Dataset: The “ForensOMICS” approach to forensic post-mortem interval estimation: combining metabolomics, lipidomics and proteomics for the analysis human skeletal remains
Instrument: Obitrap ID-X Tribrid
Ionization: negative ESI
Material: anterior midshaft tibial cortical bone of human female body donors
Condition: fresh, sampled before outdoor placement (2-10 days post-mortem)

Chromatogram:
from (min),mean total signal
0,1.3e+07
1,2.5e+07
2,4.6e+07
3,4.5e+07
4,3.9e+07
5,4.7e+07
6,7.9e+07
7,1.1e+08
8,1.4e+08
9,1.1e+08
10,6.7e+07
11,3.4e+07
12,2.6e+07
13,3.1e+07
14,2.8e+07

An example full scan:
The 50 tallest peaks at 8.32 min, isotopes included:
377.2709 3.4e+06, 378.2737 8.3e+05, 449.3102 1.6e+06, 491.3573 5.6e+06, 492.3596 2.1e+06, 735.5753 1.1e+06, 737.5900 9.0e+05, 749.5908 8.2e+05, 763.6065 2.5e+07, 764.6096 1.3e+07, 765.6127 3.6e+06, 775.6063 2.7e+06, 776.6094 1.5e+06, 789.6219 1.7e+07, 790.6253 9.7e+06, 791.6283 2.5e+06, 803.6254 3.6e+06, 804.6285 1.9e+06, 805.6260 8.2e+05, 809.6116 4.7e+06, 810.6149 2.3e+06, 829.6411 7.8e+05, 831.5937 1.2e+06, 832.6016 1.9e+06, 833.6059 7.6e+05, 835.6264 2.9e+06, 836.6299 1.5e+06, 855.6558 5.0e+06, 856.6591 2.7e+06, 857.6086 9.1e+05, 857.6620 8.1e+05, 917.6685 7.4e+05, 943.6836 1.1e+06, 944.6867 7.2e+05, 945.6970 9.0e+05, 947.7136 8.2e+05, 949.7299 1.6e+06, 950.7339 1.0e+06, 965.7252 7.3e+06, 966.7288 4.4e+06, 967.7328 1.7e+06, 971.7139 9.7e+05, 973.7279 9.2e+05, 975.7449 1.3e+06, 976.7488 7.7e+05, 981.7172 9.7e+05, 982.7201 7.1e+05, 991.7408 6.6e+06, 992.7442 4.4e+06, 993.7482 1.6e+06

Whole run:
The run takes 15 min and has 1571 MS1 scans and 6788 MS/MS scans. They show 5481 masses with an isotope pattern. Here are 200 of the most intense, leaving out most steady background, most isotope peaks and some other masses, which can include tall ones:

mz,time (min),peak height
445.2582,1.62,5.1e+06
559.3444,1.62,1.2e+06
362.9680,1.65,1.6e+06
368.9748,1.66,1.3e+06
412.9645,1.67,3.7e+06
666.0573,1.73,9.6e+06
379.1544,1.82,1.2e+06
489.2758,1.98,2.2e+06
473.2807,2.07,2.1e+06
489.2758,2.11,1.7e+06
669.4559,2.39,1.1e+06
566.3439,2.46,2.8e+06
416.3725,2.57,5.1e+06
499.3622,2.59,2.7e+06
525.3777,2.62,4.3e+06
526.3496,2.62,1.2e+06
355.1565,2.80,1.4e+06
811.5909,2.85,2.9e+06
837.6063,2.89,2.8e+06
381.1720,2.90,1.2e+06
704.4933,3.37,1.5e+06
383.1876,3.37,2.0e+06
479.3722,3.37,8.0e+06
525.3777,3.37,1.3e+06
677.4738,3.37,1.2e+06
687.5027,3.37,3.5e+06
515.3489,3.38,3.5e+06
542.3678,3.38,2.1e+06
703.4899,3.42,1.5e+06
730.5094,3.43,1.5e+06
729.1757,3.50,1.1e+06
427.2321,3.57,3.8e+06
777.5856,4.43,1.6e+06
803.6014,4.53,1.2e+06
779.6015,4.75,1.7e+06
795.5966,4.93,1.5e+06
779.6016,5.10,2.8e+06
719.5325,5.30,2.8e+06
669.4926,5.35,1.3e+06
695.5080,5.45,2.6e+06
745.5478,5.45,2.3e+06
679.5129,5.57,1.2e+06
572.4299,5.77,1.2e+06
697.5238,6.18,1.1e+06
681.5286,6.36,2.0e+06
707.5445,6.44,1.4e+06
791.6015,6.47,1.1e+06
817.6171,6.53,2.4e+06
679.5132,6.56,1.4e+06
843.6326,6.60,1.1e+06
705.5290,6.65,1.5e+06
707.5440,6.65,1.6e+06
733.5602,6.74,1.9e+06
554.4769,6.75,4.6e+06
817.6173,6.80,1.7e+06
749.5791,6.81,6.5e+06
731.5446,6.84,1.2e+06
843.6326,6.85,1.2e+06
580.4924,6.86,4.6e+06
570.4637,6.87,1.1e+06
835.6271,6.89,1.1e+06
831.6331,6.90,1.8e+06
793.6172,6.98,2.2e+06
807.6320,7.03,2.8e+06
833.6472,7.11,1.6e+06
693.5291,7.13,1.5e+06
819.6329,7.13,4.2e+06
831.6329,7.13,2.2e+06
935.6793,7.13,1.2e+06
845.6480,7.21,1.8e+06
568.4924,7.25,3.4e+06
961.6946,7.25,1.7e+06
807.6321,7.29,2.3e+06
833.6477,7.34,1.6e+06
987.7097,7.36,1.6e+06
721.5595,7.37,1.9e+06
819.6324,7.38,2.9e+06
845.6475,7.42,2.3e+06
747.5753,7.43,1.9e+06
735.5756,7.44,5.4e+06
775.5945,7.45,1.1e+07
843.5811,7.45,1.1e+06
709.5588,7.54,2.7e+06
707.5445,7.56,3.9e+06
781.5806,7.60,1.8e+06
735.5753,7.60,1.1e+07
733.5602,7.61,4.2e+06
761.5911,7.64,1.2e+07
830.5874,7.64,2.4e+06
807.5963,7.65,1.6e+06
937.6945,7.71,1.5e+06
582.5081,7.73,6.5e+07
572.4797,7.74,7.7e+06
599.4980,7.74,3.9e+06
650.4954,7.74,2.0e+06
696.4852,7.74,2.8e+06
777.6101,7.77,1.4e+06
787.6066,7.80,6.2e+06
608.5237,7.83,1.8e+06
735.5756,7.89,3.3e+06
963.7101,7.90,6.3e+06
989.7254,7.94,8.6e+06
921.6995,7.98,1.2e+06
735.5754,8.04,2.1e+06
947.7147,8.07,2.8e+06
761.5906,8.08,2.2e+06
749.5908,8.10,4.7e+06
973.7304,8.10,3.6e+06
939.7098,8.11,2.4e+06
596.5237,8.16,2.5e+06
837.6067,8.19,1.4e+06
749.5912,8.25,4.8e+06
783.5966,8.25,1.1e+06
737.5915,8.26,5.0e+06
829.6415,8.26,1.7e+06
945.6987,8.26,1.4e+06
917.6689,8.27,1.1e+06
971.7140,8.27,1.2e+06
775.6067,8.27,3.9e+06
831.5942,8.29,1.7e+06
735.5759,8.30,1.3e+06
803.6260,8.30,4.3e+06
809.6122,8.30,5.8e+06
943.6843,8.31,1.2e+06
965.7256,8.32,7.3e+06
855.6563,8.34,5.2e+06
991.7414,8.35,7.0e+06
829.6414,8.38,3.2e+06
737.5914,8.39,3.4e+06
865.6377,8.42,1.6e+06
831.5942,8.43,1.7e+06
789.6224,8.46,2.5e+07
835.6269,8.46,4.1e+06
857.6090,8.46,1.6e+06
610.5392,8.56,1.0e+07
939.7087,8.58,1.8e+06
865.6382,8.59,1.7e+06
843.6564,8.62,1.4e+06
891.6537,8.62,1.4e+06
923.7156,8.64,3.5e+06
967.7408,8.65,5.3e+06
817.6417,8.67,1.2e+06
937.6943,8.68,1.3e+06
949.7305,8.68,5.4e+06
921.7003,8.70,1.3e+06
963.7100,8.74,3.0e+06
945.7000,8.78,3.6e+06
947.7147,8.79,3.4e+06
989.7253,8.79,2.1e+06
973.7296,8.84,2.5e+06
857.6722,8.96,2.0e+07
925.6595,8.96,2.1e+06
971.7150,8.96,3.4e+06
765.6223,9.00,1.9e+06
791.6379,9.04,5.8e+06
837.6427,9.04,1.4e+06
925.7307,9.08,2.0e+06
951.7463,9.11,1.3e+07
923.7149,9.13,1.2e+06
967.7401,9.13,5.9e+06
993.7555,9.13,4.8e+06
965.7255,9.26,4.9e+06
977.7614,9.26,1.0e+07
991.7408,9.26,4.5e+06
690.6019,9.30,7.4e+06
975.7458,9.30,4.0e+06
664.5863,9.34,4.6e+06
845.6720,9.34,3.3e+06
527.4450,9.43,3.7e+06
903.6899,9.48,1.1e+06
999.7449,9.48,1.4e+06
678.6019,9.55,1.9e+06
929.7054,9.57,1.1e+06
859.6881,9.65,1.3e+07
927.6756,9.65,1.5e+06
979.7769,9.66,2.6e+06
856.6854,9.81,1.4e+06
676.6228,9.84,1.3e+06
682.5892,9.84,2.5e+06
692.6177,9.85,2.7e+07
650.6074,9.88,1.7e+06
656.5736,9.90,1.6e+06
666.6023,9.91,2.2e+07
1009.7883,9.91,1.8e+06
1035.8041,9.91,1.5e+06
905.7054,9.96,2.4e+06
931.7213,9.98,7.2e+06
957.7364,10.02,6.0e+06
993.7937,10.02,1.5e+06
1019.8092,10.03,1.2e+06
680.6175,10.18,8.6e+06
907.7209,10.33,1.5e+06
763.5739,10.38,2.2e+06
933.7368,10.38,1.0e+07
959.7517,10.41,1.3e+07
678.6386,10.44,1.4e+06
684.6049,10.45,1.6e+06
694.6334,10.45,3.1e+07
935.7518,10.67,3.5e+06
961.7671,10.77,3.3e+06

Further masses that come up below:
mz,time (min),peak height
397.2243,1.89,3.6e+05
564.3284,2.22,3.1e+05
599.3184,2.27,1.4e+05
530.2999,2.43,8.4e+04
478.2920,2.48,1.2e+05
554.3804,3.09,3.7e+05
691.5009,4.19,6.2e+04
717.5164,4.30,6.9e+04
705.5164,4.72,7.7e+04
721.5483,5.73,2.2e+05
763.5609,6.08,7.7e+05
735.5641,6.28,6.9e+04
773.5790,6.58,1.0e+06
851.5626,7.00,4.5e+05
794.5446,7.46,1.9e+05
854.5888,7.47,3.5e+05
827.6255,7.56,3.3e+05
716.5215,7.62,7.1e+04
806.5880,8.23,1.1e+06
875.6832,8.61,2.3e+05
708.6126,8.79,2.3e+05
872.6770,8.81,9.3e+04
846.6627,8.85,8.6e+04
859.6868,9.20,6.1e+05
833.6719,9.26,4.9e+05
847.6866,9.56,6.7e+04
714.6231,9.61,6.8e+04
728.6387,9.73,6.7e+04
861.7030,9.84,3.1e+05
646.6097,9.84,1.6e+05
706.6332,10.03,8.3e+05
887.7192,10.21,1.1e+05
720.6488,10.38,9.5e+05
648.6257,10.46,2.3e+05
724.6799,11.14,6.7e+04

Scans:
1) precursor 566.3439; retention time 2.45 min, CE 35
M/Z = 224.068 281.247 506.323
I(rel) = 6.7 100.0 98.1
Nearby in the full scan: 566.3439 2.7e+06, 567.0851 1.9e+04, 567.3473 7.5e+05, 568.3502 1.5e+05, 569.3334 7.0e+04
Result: Fragments are those of a lysophosphatidylcholine. Mass fits LPC 18:1, C26H52NO7P, as [M+HCOO]-.
Annotated peaks: 224.068 C7H15NO5P-; 281.247 C18H33O2-; 506.323 C25H49NO7P- (C2H4O2 lost)

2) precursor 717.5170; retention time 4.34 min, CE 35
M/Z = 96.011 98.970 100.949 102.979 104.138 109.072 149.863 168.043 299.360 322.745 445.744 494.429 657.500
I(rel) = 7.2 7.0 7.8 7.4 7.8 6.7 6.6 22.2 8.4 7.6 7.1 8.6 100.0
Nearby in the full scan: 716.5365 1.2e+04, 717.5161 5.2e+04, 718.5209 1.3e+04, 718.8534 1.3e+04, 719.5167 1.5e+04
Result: [M+HCOO]- of SM 32:2;O2, C37H73N2O6P (rule-based lipid annotation).
Annotated peaks: 494.429 C27H61NO4P-

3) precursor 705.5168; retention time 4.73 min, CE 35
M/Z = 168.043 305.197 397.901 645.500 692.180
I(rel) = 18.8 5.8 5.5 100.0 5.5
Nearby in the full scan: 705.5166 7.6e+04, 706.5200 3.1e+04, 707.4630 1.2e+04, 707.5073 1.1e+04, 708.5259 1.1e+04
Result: SM 31:1;O2, C36H73N2O6P, [M+HCOO]-; sphingomyelin by its class-specific fragments.

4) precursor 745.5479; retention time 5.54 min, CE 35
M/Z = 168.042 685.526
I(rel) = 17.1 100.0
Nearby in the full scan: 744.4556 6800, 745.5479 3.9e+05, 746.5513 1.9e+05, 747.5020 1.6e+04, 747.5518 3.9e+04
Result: [M+HCOO]- of SM 34:2;O2, C39H77N2O6P.
Annotated peaks: 168.042 C4H11NO4P-; 685.526 C38H74N2O6P- (C2H4O2 lost)

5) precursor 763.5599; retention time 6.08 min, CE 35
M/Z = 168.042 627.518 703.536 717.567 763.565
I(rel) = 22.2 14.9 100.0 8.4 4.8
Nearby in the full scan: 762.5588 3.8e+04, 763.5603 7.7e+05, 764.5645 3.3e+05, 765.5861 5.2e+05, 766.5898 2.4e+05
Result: Likely the lipid SM 34:1;O3 (C39H79N2O7P, [M+HCOO]-). A better scan would help confirm this.
Annotated peaks: 168.042 C4H11NO4P-; 703.536 C38H76N2O7P- (C2H4O2 lost); 763.565 C40H80N2O9P- precursor

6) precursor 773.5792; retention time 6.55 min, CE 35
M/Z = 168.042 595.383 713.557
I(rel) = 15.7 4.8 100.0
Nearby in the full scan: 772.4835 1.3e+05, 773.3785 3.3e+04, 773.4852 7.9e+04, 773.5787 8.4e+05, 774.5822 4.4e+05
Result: Fragments are those of a sphingomyelin. Mass fits SM 36:2;O2, C41H81N2O6P, as [M+HCOO]-. Only the total of carbons and double bonds is known.
Annotated peaks: 168.042 C4H11NO4P-; 713.557 C40H78N2O6P- (C2H4O2 lost)

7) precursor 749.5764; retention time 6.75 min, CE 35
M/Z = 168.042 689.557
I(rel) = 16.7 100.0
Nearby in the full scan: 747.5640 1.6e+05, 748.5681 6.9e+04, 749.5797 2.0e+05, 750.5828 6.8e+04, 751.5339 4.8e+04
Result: [M+HCOO]- of SM 34:0;O2, C39H81N2O6P (rule-based lipid annotation).
Annotated peaks: 168.042 C4H11NO4P-; 689.557 C38H78N2O6P- (C2H4O2 lost)

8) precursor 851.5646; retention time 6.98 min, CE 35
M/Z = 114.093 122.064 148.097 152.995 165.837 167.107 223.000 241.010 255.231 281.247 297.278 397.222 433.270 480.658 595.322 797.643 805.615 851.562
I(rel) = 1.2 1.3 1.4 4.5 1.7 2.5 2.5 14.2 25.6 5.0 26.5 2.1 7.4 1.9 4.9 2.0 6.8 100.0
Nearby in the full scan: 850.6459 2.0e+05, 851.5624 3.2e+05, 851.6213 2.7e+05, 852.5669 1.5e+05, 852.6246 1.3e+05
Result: Level 3: PI 16:0_19:0 | C44H85O13P | [M-H]-.
Annotated peaks: 152.995 C3H6O5P-; 167.107 C10H15O2-; 223.000 C6H8O7P-; 241.010 C6H10O8P-; 255.231 C16H31O2-; 281.247 C18H33O2-; 297.278 C19H37O2-; 397.222 C21H33O7-; 595.322 C28H52O11P-; 851.562 C44H84O13P- precursor

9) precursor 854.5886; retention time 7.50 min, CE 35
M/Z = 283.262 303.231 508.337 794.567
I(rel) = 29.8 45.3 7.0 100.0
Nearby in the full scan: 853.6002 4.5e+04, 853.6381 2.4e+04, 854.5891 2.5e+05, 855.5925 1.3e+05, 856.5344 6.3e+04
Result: Lipid: PC 18:0_20:4 (C46H84NO8P, [M+HCOO]-).
Annotated peaks: 283.262 C18H35O2-; 303.231 C20H31O2-; 508.337 C25H51NO7P-; 794.567 C45H81NO8P- (C2H4O2 lost)

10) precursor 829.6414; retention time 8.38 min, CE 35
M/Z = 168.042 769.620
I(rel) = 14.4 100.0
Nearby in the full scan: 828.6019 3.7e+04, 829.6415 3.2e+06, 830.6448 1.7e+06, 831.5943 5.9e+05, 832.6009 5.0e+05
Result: [M+HCOO]- of SM 40:2;O2, C45H89N2O6P.
Annotated peaks: 168.042 C4H11NO4P-; 769.620 C44H86N2O6P- (C2H4O2 lost)

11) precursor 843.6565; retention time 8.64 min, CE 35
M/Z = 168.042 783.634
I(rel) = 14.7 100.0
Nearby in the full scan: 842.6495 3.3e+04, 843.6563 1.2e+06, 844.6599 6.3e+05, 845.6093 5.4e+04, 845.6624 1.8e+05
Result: [M+HCOO]- of SM 41:2;O2, C46H91N2O6P.
Annotated peaks: 168.042 C4H11NO4P-; 783.634 C45H88N2O6P- (C2H4O2 lost)

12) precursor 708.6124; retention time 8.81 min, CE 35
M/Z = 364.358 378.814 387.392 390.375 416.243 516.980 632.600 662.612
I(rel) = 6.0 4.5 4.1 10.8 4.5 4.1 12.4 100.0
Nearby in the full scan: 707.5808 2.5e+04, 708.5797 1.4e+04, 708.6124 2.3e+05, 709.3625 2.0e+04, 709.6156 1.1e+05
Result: A weak lead: Cer 42:2;O3, C42H81NO4, [M+HCOO]-.
Annotated peaks: 364.358 C24H46NO-; 390.375 C26H48NO-; 632.600 C41H78NO3- (C2H4O3 lost); 662.612 C42H80NO4- (CH2O2 lost)

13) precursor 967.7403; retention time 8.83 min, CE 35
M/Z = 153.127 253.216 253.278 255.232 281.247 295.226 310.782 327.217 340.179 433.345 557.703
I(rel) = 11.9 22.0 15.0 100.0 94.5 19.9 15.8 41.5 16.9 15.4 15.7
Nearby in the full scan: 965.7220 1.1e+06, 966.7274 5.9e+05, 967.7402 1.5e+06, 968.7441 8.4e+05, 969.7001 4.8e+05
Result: [M-H]- of C56H104O12; a weak lead is CCCCCCCCCCCCCCCC(=O)OCC(COC1OC(C(=O)O)C(O)C(O)C1OC(=O)CCCCCCCCCCCCCC)OC(=O)CCCCCCCCCCCCCCC or something close to it.
Chance of each structure for C56H104O12 [M-H]-: CCCCCCCCCCCCCCCC(=O)OCC(COC1OC(C(=O)O)C(O)C(O)C1OC(=O)CCCCCCCCCCCCCC)OC(=O)CCCCCCCCCCCCCCC (16%); something else (84%)
Annotated peaks: 153.127 C10H17O-; 253.216 C16H29O2-; 255.232 C16H31O2-; 281.247 C18H33O2-; 295.226 C18H31O3-; 327.217 C18H31O5-; 433.345 C31H45O-

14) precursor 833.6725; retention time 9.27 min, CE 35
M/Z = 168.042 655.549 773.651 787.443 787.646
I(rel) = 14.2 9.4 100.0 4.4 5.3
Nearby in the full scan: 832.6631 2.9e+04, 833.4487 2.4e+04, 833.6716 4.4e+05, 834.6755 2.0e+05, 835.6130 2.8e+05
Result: sphingomyelin; SM 40:0;O2; C45H93N2O6P; [M+HCOO]-.
Annotated peaks: 168.042 C4H11NO4P-; 773.651 C44H90N2O6P- (C2H4O2 lost)

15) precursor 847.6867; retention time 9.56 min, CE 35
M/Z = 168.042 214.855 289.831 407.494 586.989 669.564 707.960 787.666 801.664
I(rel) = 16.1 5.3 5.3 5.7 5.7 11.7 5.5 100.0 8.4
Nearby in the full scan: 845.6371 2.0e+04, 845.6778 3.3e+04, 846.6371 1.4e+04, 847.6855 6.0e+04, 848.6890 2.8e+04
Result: Fragments are those of a sphingomyelin. Mass fits SM 41:0;O2, C46H95N2O6P, as [M+HCOO]-.
Annotated peaks: 168.042 C4H11NO4P-; 787.666 C45H92N2O6P- (C2H4O2 lost)

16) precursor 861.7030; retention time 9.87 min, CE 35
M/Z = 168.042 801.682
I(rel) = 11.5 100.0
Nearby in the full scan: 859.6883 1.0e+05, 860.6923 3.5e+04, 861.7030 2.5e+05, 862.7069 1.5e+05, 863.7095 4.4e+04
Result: Level 3: SM 42:0;O2 | C47H97N2O6P | [M+HCOO]-.
Annotated peaks: 168.042 C4H11NO4P-; 801.682 C46H94N2O6P- (C2H4O2 lost)

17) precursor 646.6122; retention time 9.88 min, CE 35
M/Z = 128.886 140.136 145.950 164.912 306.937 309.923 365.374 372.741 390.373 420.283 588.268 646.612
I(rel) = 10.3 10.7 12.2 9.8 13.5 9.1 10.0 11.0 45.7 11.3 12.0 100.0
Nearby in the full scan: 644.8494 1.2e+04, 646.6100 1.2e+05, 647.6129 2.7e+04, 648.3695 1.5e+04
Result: A weak lead: Cer 42:2;O2, C42H81NO3, [M-H]-.

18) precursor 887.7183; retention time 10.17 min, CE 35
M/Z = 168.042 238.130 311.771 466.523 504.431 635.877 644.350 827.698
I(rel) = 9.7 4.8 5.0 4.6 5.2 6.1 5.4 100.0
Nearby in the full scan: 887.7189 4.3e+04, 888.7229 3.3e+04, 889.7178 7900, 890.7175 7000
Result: SM 44:1;O2, C49H99N2O6P, [M+HCOO]-; sphingomyelin by its class-specific fragments.
Annotated peaks: 168.042 C4H11NO4P-; 827.698 C48H96N2O6P- (C2H4O2 lost)

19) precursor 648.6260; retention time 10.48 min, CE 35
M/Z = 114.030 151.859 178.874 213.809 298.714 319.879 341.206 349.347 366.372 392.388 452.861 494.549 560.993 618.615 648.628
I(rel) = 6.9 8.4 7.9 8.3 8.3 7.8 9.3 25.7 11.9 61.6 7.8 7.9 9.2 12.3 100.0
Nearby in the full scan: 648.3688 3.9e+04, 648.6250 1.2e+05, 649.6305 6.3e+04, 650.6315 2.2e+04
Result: Likely the lipid Cer 42:1;O2 (C42H83NO3, [M-H]-).
Annotated peaks: 349.347 C24H45O-; 366.372 C24H48NO-; 392.388 C26H50NO-; 618.615 C41H80NO2- (CH2O lost); 648.628 C42H82NO3- precursor

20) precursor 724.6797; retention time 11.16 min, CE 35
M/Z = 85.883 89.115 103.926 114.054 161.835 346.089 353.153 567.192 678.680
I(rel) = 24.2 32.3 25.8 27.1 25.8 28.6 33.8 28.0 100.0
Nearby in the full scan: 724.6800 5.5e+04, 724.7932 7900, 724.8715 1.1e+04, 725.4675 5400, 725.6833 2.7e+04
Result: Likely the lipid Cer 44:0;O2 (C44H89NO3, [M+HCOO]-).

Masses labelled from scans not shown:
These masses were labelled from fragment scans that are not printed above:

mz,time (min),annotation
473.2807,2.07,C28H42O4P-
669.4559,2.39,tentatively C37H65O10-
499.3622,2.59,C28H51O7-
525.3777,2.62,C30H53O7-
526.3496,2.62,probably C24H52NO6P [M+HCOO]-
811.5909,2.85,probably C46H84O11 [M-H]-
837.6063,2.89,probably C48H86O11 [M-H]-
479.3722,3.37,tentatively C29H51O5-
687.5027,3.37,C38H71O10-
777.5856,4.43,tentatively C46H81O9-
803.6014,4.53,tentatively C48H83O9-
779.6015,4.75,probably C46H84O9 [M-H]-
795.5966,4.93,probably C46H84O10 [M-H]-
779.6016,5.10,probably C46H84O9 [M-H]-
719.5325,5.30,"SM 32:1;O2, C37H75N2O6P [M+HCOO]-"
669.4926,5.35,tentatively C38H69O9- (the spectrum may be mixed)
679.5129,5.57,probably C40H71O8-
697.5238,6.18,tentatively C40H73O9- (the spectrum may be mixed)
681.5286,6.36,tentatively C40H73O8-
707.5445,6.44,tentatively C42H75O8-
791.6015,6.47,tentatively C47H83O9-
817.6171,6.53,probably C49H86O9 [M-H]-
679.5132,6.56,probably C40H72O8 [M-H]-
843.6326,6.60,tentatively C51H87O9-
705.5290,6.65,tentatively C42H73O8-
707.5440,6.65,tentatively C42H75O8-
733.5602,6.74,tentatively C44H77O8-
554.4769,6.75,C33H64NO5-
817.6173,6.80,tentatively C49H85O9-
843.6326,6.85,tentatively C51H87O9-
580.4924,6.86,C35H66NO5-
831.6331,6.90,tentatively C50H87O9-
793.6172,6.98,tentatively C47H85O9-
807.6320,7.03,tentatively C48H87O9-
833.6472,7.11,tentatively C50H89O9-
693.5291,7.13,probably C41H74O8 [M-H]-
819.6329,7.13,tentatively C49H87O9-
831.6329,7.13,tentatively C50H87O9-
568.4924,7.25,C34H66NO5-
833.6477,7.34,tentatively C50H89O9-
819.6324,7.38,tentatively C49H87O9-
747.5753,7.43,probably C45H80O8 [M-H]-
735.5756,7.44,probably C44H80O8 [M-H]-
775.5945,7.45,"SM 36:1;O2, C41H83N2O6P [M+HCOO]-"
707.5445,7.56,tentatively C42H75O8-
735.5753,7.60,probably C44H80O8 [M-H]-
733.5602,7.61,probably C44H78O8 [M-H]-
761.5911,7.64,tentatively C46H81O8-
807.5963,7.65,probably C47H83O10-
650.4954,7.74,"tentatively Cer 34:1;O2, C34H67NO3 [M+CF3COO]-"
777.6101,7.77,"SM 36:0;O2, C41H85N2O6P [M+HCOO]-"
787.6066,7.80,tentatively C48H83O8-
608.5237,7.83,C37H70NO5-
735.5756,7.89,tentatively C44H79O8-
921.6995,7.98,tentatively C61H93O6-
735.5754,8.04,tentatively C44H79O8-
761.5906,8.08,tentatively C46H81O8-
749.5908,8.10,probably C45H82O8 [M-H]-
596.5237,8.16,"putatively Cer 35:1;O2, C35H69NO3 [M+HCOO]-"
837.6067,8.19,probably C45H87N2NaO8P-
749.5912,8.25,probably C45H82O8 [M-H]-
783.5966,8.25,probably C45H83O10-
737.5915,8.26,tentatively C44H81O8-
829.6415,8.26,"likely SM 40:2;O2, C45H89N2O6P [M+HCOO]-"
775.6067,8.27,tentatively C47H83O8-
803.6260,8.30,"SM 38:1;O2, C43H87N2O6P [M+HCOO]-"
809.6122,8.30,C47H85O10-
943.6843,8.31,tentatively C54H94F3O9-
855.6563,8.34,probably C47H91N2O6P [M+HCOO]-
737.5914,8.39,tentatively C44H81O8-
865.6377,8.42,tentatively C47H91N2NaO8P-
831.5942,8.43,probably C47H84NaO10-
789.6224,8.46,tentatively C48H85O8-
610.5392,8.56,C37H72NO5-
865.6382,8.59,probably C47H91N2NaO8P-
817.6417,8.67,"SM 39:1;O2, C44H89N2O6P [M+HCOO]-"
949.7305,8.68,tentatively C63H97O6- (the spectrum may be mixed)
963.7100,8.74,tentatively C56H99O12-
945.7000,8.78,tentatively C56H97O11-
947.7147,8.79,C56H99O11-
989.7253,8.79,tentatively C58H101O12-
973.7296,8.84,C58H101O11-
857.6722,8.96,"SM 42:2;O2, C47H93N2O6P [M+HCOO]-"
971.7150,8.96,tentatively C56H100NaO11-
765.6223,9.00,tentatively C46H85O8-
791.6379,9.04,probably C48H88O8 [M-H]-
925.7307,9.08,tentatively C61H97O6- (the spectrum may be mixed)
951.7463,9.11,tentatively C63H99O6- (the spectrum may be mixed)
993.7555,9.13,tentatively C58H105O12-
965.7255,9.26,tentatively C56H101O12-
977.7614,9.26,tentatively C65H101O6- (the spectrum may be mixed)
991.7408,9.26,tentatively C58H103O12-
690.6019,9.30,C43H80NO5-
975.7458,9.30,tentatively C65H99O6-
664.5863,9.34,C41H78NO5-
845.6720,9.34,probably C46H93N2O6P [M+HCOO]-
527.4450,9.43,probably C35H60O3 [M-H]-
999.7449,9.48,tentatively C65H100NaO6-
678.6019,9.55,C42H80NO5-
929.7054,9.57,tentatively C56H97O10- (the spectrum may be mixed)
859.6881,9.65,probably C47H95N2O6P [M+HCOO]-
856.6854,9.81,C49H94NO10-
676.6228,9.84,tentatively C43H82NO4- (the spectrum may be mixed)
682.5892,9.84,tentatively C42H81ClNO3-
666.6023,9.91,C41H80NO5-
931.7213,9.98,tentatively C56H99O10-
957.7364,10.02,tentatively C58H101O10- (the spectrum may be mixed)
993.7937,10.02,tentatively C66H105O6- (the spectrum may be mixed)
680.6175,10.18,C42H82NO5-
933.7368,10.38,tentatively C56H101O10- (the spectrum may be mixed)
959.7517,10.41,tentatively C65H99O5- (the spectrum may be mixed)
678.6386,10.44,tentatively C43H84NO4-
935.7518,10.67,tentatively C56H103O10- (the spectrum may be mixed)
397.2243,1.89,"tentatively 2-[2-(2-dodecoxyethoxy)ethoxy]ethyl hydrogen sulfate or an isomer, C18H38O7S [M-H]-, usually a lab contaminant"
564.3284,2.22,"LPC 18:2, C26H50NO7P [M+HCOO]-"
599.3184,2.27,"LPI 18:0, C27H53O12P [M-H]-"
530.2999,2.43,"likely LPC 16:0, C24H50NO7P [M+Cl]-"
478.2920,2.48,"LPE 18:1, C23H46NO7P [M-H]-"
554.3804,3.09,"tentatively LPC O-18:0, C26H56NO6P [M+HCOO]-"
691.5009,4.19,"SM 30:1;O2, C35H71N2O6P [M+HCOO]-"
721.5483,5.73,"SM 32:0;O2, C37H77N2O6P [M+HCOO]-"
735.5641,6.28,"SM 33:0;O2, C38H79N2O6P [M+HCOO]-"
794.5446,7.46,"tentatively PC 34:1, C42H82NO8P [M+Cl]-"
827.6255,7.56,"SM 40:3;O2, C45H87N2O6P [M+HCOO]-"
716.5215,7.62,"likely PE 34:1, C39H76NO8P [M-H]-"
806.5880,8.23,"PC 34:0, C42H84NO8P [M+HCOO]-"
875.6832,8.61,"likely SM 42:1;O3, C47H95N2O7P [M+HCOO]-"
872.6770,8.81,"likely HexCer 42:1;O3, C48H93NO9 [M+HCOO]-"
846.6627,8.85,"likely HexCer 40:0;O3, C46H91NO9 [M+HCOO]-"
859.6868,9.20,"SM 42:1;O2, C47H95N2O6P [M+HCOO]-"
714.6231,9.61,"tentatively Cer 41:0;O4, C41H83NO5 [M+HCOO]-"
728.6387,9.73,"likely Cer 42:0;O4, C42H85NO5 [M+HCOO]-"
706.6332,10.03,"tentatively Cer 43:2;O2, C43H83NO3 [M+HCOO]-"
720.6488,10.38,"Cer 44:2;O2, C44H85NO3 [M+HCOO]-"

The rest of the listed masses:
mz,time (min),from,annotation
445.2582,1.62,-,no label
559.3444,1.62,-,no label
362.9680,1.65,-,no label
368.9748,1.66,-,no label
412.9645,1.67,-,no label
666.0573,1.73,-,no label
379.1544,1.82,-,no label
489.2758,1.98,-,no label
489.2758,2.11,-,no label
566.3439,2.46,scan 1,"LPC 18:1, C26H52NO7P [M+HCOO]-"
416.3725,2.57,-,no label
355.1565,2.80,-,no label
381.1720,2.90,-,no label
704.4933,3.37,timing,probably [M+NO3]- of the molecule that gives 687.5027 (C37H70O8)
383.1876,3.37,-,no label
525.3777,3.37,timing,probably [M+HCOO]- of the molecule that gives 479.3722 (tentatively C29H52O5)
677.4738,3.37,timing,probably [M+Cl]- of the molecule that gives 687.5027 (C37H70O8)
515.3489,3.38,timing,probably [M+Cl]- of the molecule that gives 479.3722 (tentatively C29H52O5)
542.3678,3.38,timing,probably [M+NO3]- of the molecule that gives 479.3722 (tentatively C29H52O5)
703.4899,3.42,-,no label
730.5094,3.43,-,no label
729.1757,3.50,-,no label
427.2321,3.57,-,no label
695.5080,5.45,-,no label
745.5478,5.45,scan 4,"SM 34:2;O2, C39H77N2O6P [M+HCOO]-"
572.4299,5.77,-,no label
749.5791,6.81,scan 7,"SM 34:0;O2, C39H81N2O6P [M+HCOO]-"
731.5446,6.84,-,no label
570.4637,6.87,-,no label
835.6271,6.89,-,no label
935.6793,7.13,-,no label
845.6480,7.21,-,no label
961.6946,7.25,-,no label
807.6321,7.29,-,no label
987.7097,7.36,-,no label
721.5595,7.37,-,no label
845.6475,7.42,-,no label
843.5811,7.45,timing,probably [M+HCOO+HCOONa]- of the molecule that gives 775.5945 (SM 36:1;O2)
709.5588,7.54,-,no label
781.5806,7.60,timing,probably [M+HCOO]- of the molecule that gives 735.5753 (C44H80O8)
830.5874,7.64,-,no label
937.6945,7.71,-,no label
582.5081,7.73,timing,probably [M+HCOO]- of the molecule that gives 650.4954 (tentatively Cer 34:1;O2)
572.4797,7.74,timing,probably [M+Cl]- of the molecule that gives 650.4954 (tentatively Cer 34:1;O2)
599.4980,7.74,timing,probably [M+NO3]- of the molecule that gives 650.4954 (tentatively Cer 34:1;O2)
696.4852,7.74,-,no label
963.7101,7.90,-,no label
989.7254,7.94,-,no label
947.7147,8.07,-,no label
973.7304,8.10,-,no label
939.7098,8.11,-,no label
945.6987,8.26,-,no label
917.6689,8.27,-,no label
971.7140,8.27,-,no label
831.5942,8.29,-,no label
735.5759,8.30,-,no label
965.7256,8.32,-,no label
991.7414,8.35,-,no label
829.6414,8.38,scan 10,"SM 40:2;O2, C45H89N2O6P [M+HCOO]-"
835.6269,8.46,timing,probably [M+HCOO]- of the molecule that gives 789.6224 (tentatively C48H86O8)
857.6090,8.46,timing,probably [M-H+HCOONa]- of the molecule that gives 789.6224 (tentatively C48H86O8)
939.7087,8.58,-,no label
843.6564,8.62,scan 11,"SM 41:2;O2, C46H91N2O6P [M+HCOO]-"
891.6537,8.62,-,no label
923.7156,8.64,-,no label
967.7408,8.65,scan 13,"tentatively CCCCCCCCCCCCCCCC(=O)OCC(COC1OC(C(=O)O)C(O)C(O)C1OC(=O)CCCCCCCCCCCCCC)OC(=O)CCCCCCCCCCCCCCC or an isomer, C56H104O12 [M-H]-"
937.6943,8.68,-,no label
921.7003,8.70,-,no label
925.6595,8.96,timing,probably [M+HCOO+HCOONa]- of the molecule that gives 857.6722 (SM 42:2;O2)
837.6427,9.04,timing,probably [M+HCOO]- of the molecule that gives 791.6379 (C48H88O8)
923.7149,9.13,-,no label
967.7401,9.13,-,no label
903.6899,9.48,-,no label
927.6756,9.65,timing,probably [M+HCOO+HCOONa]- of the molecule that gives 859.6881 (C47H95N2O6P)
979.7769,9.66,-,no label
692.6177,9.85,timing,probably [M+HCOO]- of the molecule that gives 646.6097 (tentatively Cer 42:2;O2)
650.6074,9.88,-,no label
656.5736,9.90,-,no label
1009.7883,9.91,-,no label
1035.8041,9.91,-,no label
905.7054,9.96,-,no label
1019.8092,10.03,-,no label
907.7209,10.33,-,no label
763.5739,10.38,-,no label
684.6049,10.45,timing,probably [M+Cl]- of the molecule that gives 648.6257 (likely Cer 42:1;O2)
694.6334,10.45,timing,probably [M+HCOO]- of the molecule that gives 648.6257 (likely Cer 42:1;O2)
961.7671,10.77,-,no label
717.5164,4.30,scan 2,"SM 32:2;O2, C37H73N2O6P [M+HCOO]-"
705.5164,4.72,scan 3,"SM 31:1;O2, C36H73N2O6P [M+HCOO]-"
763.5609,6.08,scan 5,"likely SM 34:1;O3, C39H79N2O7P [M+HCOO]-"
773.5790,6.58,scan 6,"SM 36:2;O2, C41H81N2O6P [M+HCOO]-"
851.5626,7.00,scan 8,"PI 16:0_19:0, C44H85O13P [M-H]-"
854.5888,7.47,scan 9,"PC 18:0_20:4, C46H84NO8P [M+HCOO]-"
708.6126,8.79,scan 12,"tentatively Cer 42:2;O3, C42H81NO4 [M+HCOO]-"
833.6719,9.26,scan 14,"SM 40:0;O2, C45H93N2O6P [M+HCOO]-"
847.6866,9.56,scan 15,"SM 41:0;O2, C46H95N2O6P [M+HCOO]-"
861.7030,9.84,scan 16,"SM 42:0;O2, C47H97N2O6P [M+HCOO]-"
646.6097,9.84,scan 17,"tentatively Cer 42:2;O2, C42H81NO3 [M-H]-"
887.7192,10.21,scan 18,"SM 44:1;O2, C49H99N2O6P [M+HCOO]-"
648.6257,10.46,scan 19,"likely Cer 42:1;O2, C42H83NO3 [M-H]-"
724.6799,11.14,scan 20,"likely Cer 44:0;O2, C44H89NO3 [M+HCOO]-"

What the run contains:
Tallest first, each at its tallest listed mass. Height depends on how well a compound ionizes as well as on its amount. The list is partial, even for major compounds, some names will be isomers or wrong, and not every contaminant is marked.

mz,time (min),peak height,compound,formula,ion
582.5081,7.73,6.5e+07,tentatively Cer 34:1;O2,C34H67NO3,probably [M+HCOO]-
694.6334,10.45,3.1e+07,likely Cer 42:1;O2,C42H83NO3,probably [M+HCOO]-
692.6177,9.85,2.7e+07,tentatively Cer 42:2;O2,C42H81NO3,probably [M+HCOO]-
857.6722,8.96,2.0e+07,SM 42:2;O2,C47H93N2O6P,[M+HCOO]-
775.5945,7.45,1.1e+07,SM 36:1;O2,C41H83N2O6P,[M+HCOO]-
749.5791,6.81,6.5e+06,SM 34:0;O2,C39H81N2O6P,[M+HCOO]-
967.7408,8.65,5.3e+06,tentatively CCCCCCCCCCCCCCCC(=O)OCC(COC1OC(C(=O)O)C(O)C(O)C1OC(=O)CCCCCCCCCCCCCC)OC(=O)CCCCCCCCCCCCCCC or an isomer,C56H104O12,[M-H]-
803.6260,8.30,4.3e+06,SM 38:1;O2,C43H87N2O6P,[M+HCOO]-
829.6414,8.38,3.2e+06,SM 40:2;O2,C45H89N2O6P,[M+HCOO]-
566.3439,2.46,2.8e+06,LPC 18:1,C26H52NO7P,[M+HCOO]-
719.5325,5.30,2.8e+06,SM 32:1;O2,C37H75N2O6P,[M+HCOO]-
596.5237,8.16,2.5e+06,putatively Cer 35:1;O2,C35H69NO3,[M+HCOO]-
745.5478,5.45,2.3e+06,SM 34:2;O2,C39H77N2O6P,[M+HCOO]-
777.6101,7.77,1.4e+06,SM 36:0;O2,C41H85N2O6P,[M+HCOO]-
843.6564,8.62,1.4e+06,SM 41:2;O2,C46H91N2O6P,[M+HCOO]-
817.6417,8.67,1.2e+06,SM 39:1;O2,C44H89N2O6P,[M+HCOO]-
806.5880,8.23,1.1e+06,PC 34:0,C42H84NO8P,[M+HCOO]-
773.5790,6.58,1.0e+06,SM 36:2;O2,C41H81N2O6P,[M+HCOO]-
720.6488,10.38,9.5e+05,Cer 44:2;O2,C44H85NO3,[M+HCOO]-
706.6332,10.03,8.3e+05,tentatively Cer 43:2;O2,C43H83NO3,[M+HCOO]-
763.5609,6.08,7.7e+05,likely SM 34:1;O3,C39H79N2O7P,[M+HCOO]-
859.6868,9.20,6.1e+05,SM 42:1;O2,C47H95N2O6P,[M+HCOO]-
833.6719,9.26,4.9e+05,SM 40:0;O2,C45H93N2O6P,[M+HCOO]-
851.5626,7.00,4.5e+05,PI 16:0_19:0,C44H85O13P,[M-H]-
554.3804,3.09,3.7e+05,tentatively LPC O-18:0,C26H56NO6P,[M+HCOO]-
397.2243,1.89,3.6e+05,"tentatively 2-[2-(2-dodecoxyethoxy)ethoxy]ethyl hydrogen sulfate or an isomer, usually a lab contaminant",C18H38O7S,[M-H]-
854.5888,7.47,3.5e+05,PC 18:0_20:4,C46H84NO8P,[M+HCOO]-
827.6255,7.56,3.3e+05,SM 40:3;O2,C45H87N2O6P,[M+HCOO]-
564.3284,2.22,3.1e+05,LPC 18:2,C26H50NO7P,[M+HCOO]-
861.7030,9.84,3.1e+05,SM 42:0;O2,C47H97N2O6P,[M+HCOO]-
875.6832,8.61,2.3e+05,likely SM 42:1;O3,C47H95N2O7P,[M+HCOO]-
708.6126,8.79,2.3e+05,tentatively Cer 42:2;O3,C42H81NO4,[M+HCOO]-
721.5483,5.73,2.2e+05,SM 32:0;O2,C37H77N2O6P,[M+HCOO]-
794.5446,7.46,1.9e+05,tentatively PC 34:1,C42H82NO8P,[M+Cl]-
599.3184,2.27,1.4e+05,LPI 18:0,C27H53O12P,[M-H]-
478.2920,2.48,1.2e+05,LPE 18:1,C23H46NO7P,[M-H]-
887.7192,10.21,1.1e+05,SM 44:1;O2,C49H99N2O6P,[M+HCOO]-
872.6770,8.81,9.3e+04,likely HexCer 42:1;O3,C48H93NO9,[M+HCOO]-
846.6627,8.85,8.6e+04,likely HexCer 40:0;O3,C46H91NO9,[M+HCOO]-
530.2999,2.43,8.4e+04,likely LPC 16:0,C24H50NO7P,[M+Cl]-
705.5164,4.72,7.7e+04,SM 31:1;O2,C36H73N2O6P,[M+HCOO]-
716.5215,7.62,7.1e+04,likely PE 34:1,C39H76NO8P,[M-H]-
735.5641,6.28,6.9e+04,SM 33:0;O2,C38H79N2O6P,[M+HCOO]-
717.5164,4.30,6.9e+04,SM 32:2;O2,C37H73N2O6P,[M+HCOO]-
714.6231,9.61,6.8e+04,tentatively Cer 41:0;O4,C41H83NO5,[M+HCOO]-
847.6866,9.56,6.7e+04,SM 41:0;O2,C46H95N2O6P,[M+HCOO]-
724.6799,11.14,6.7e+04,likely Cer 44:0;O2,C44H89NO3,[M+HCOO]-
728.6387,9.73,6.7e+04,likely Cer 42:0;O4,C42H85NO5,[M+HCOO]-
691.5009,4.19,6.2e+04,SM 30:1;O2,C35H71N2O6P,[M+HCOO]-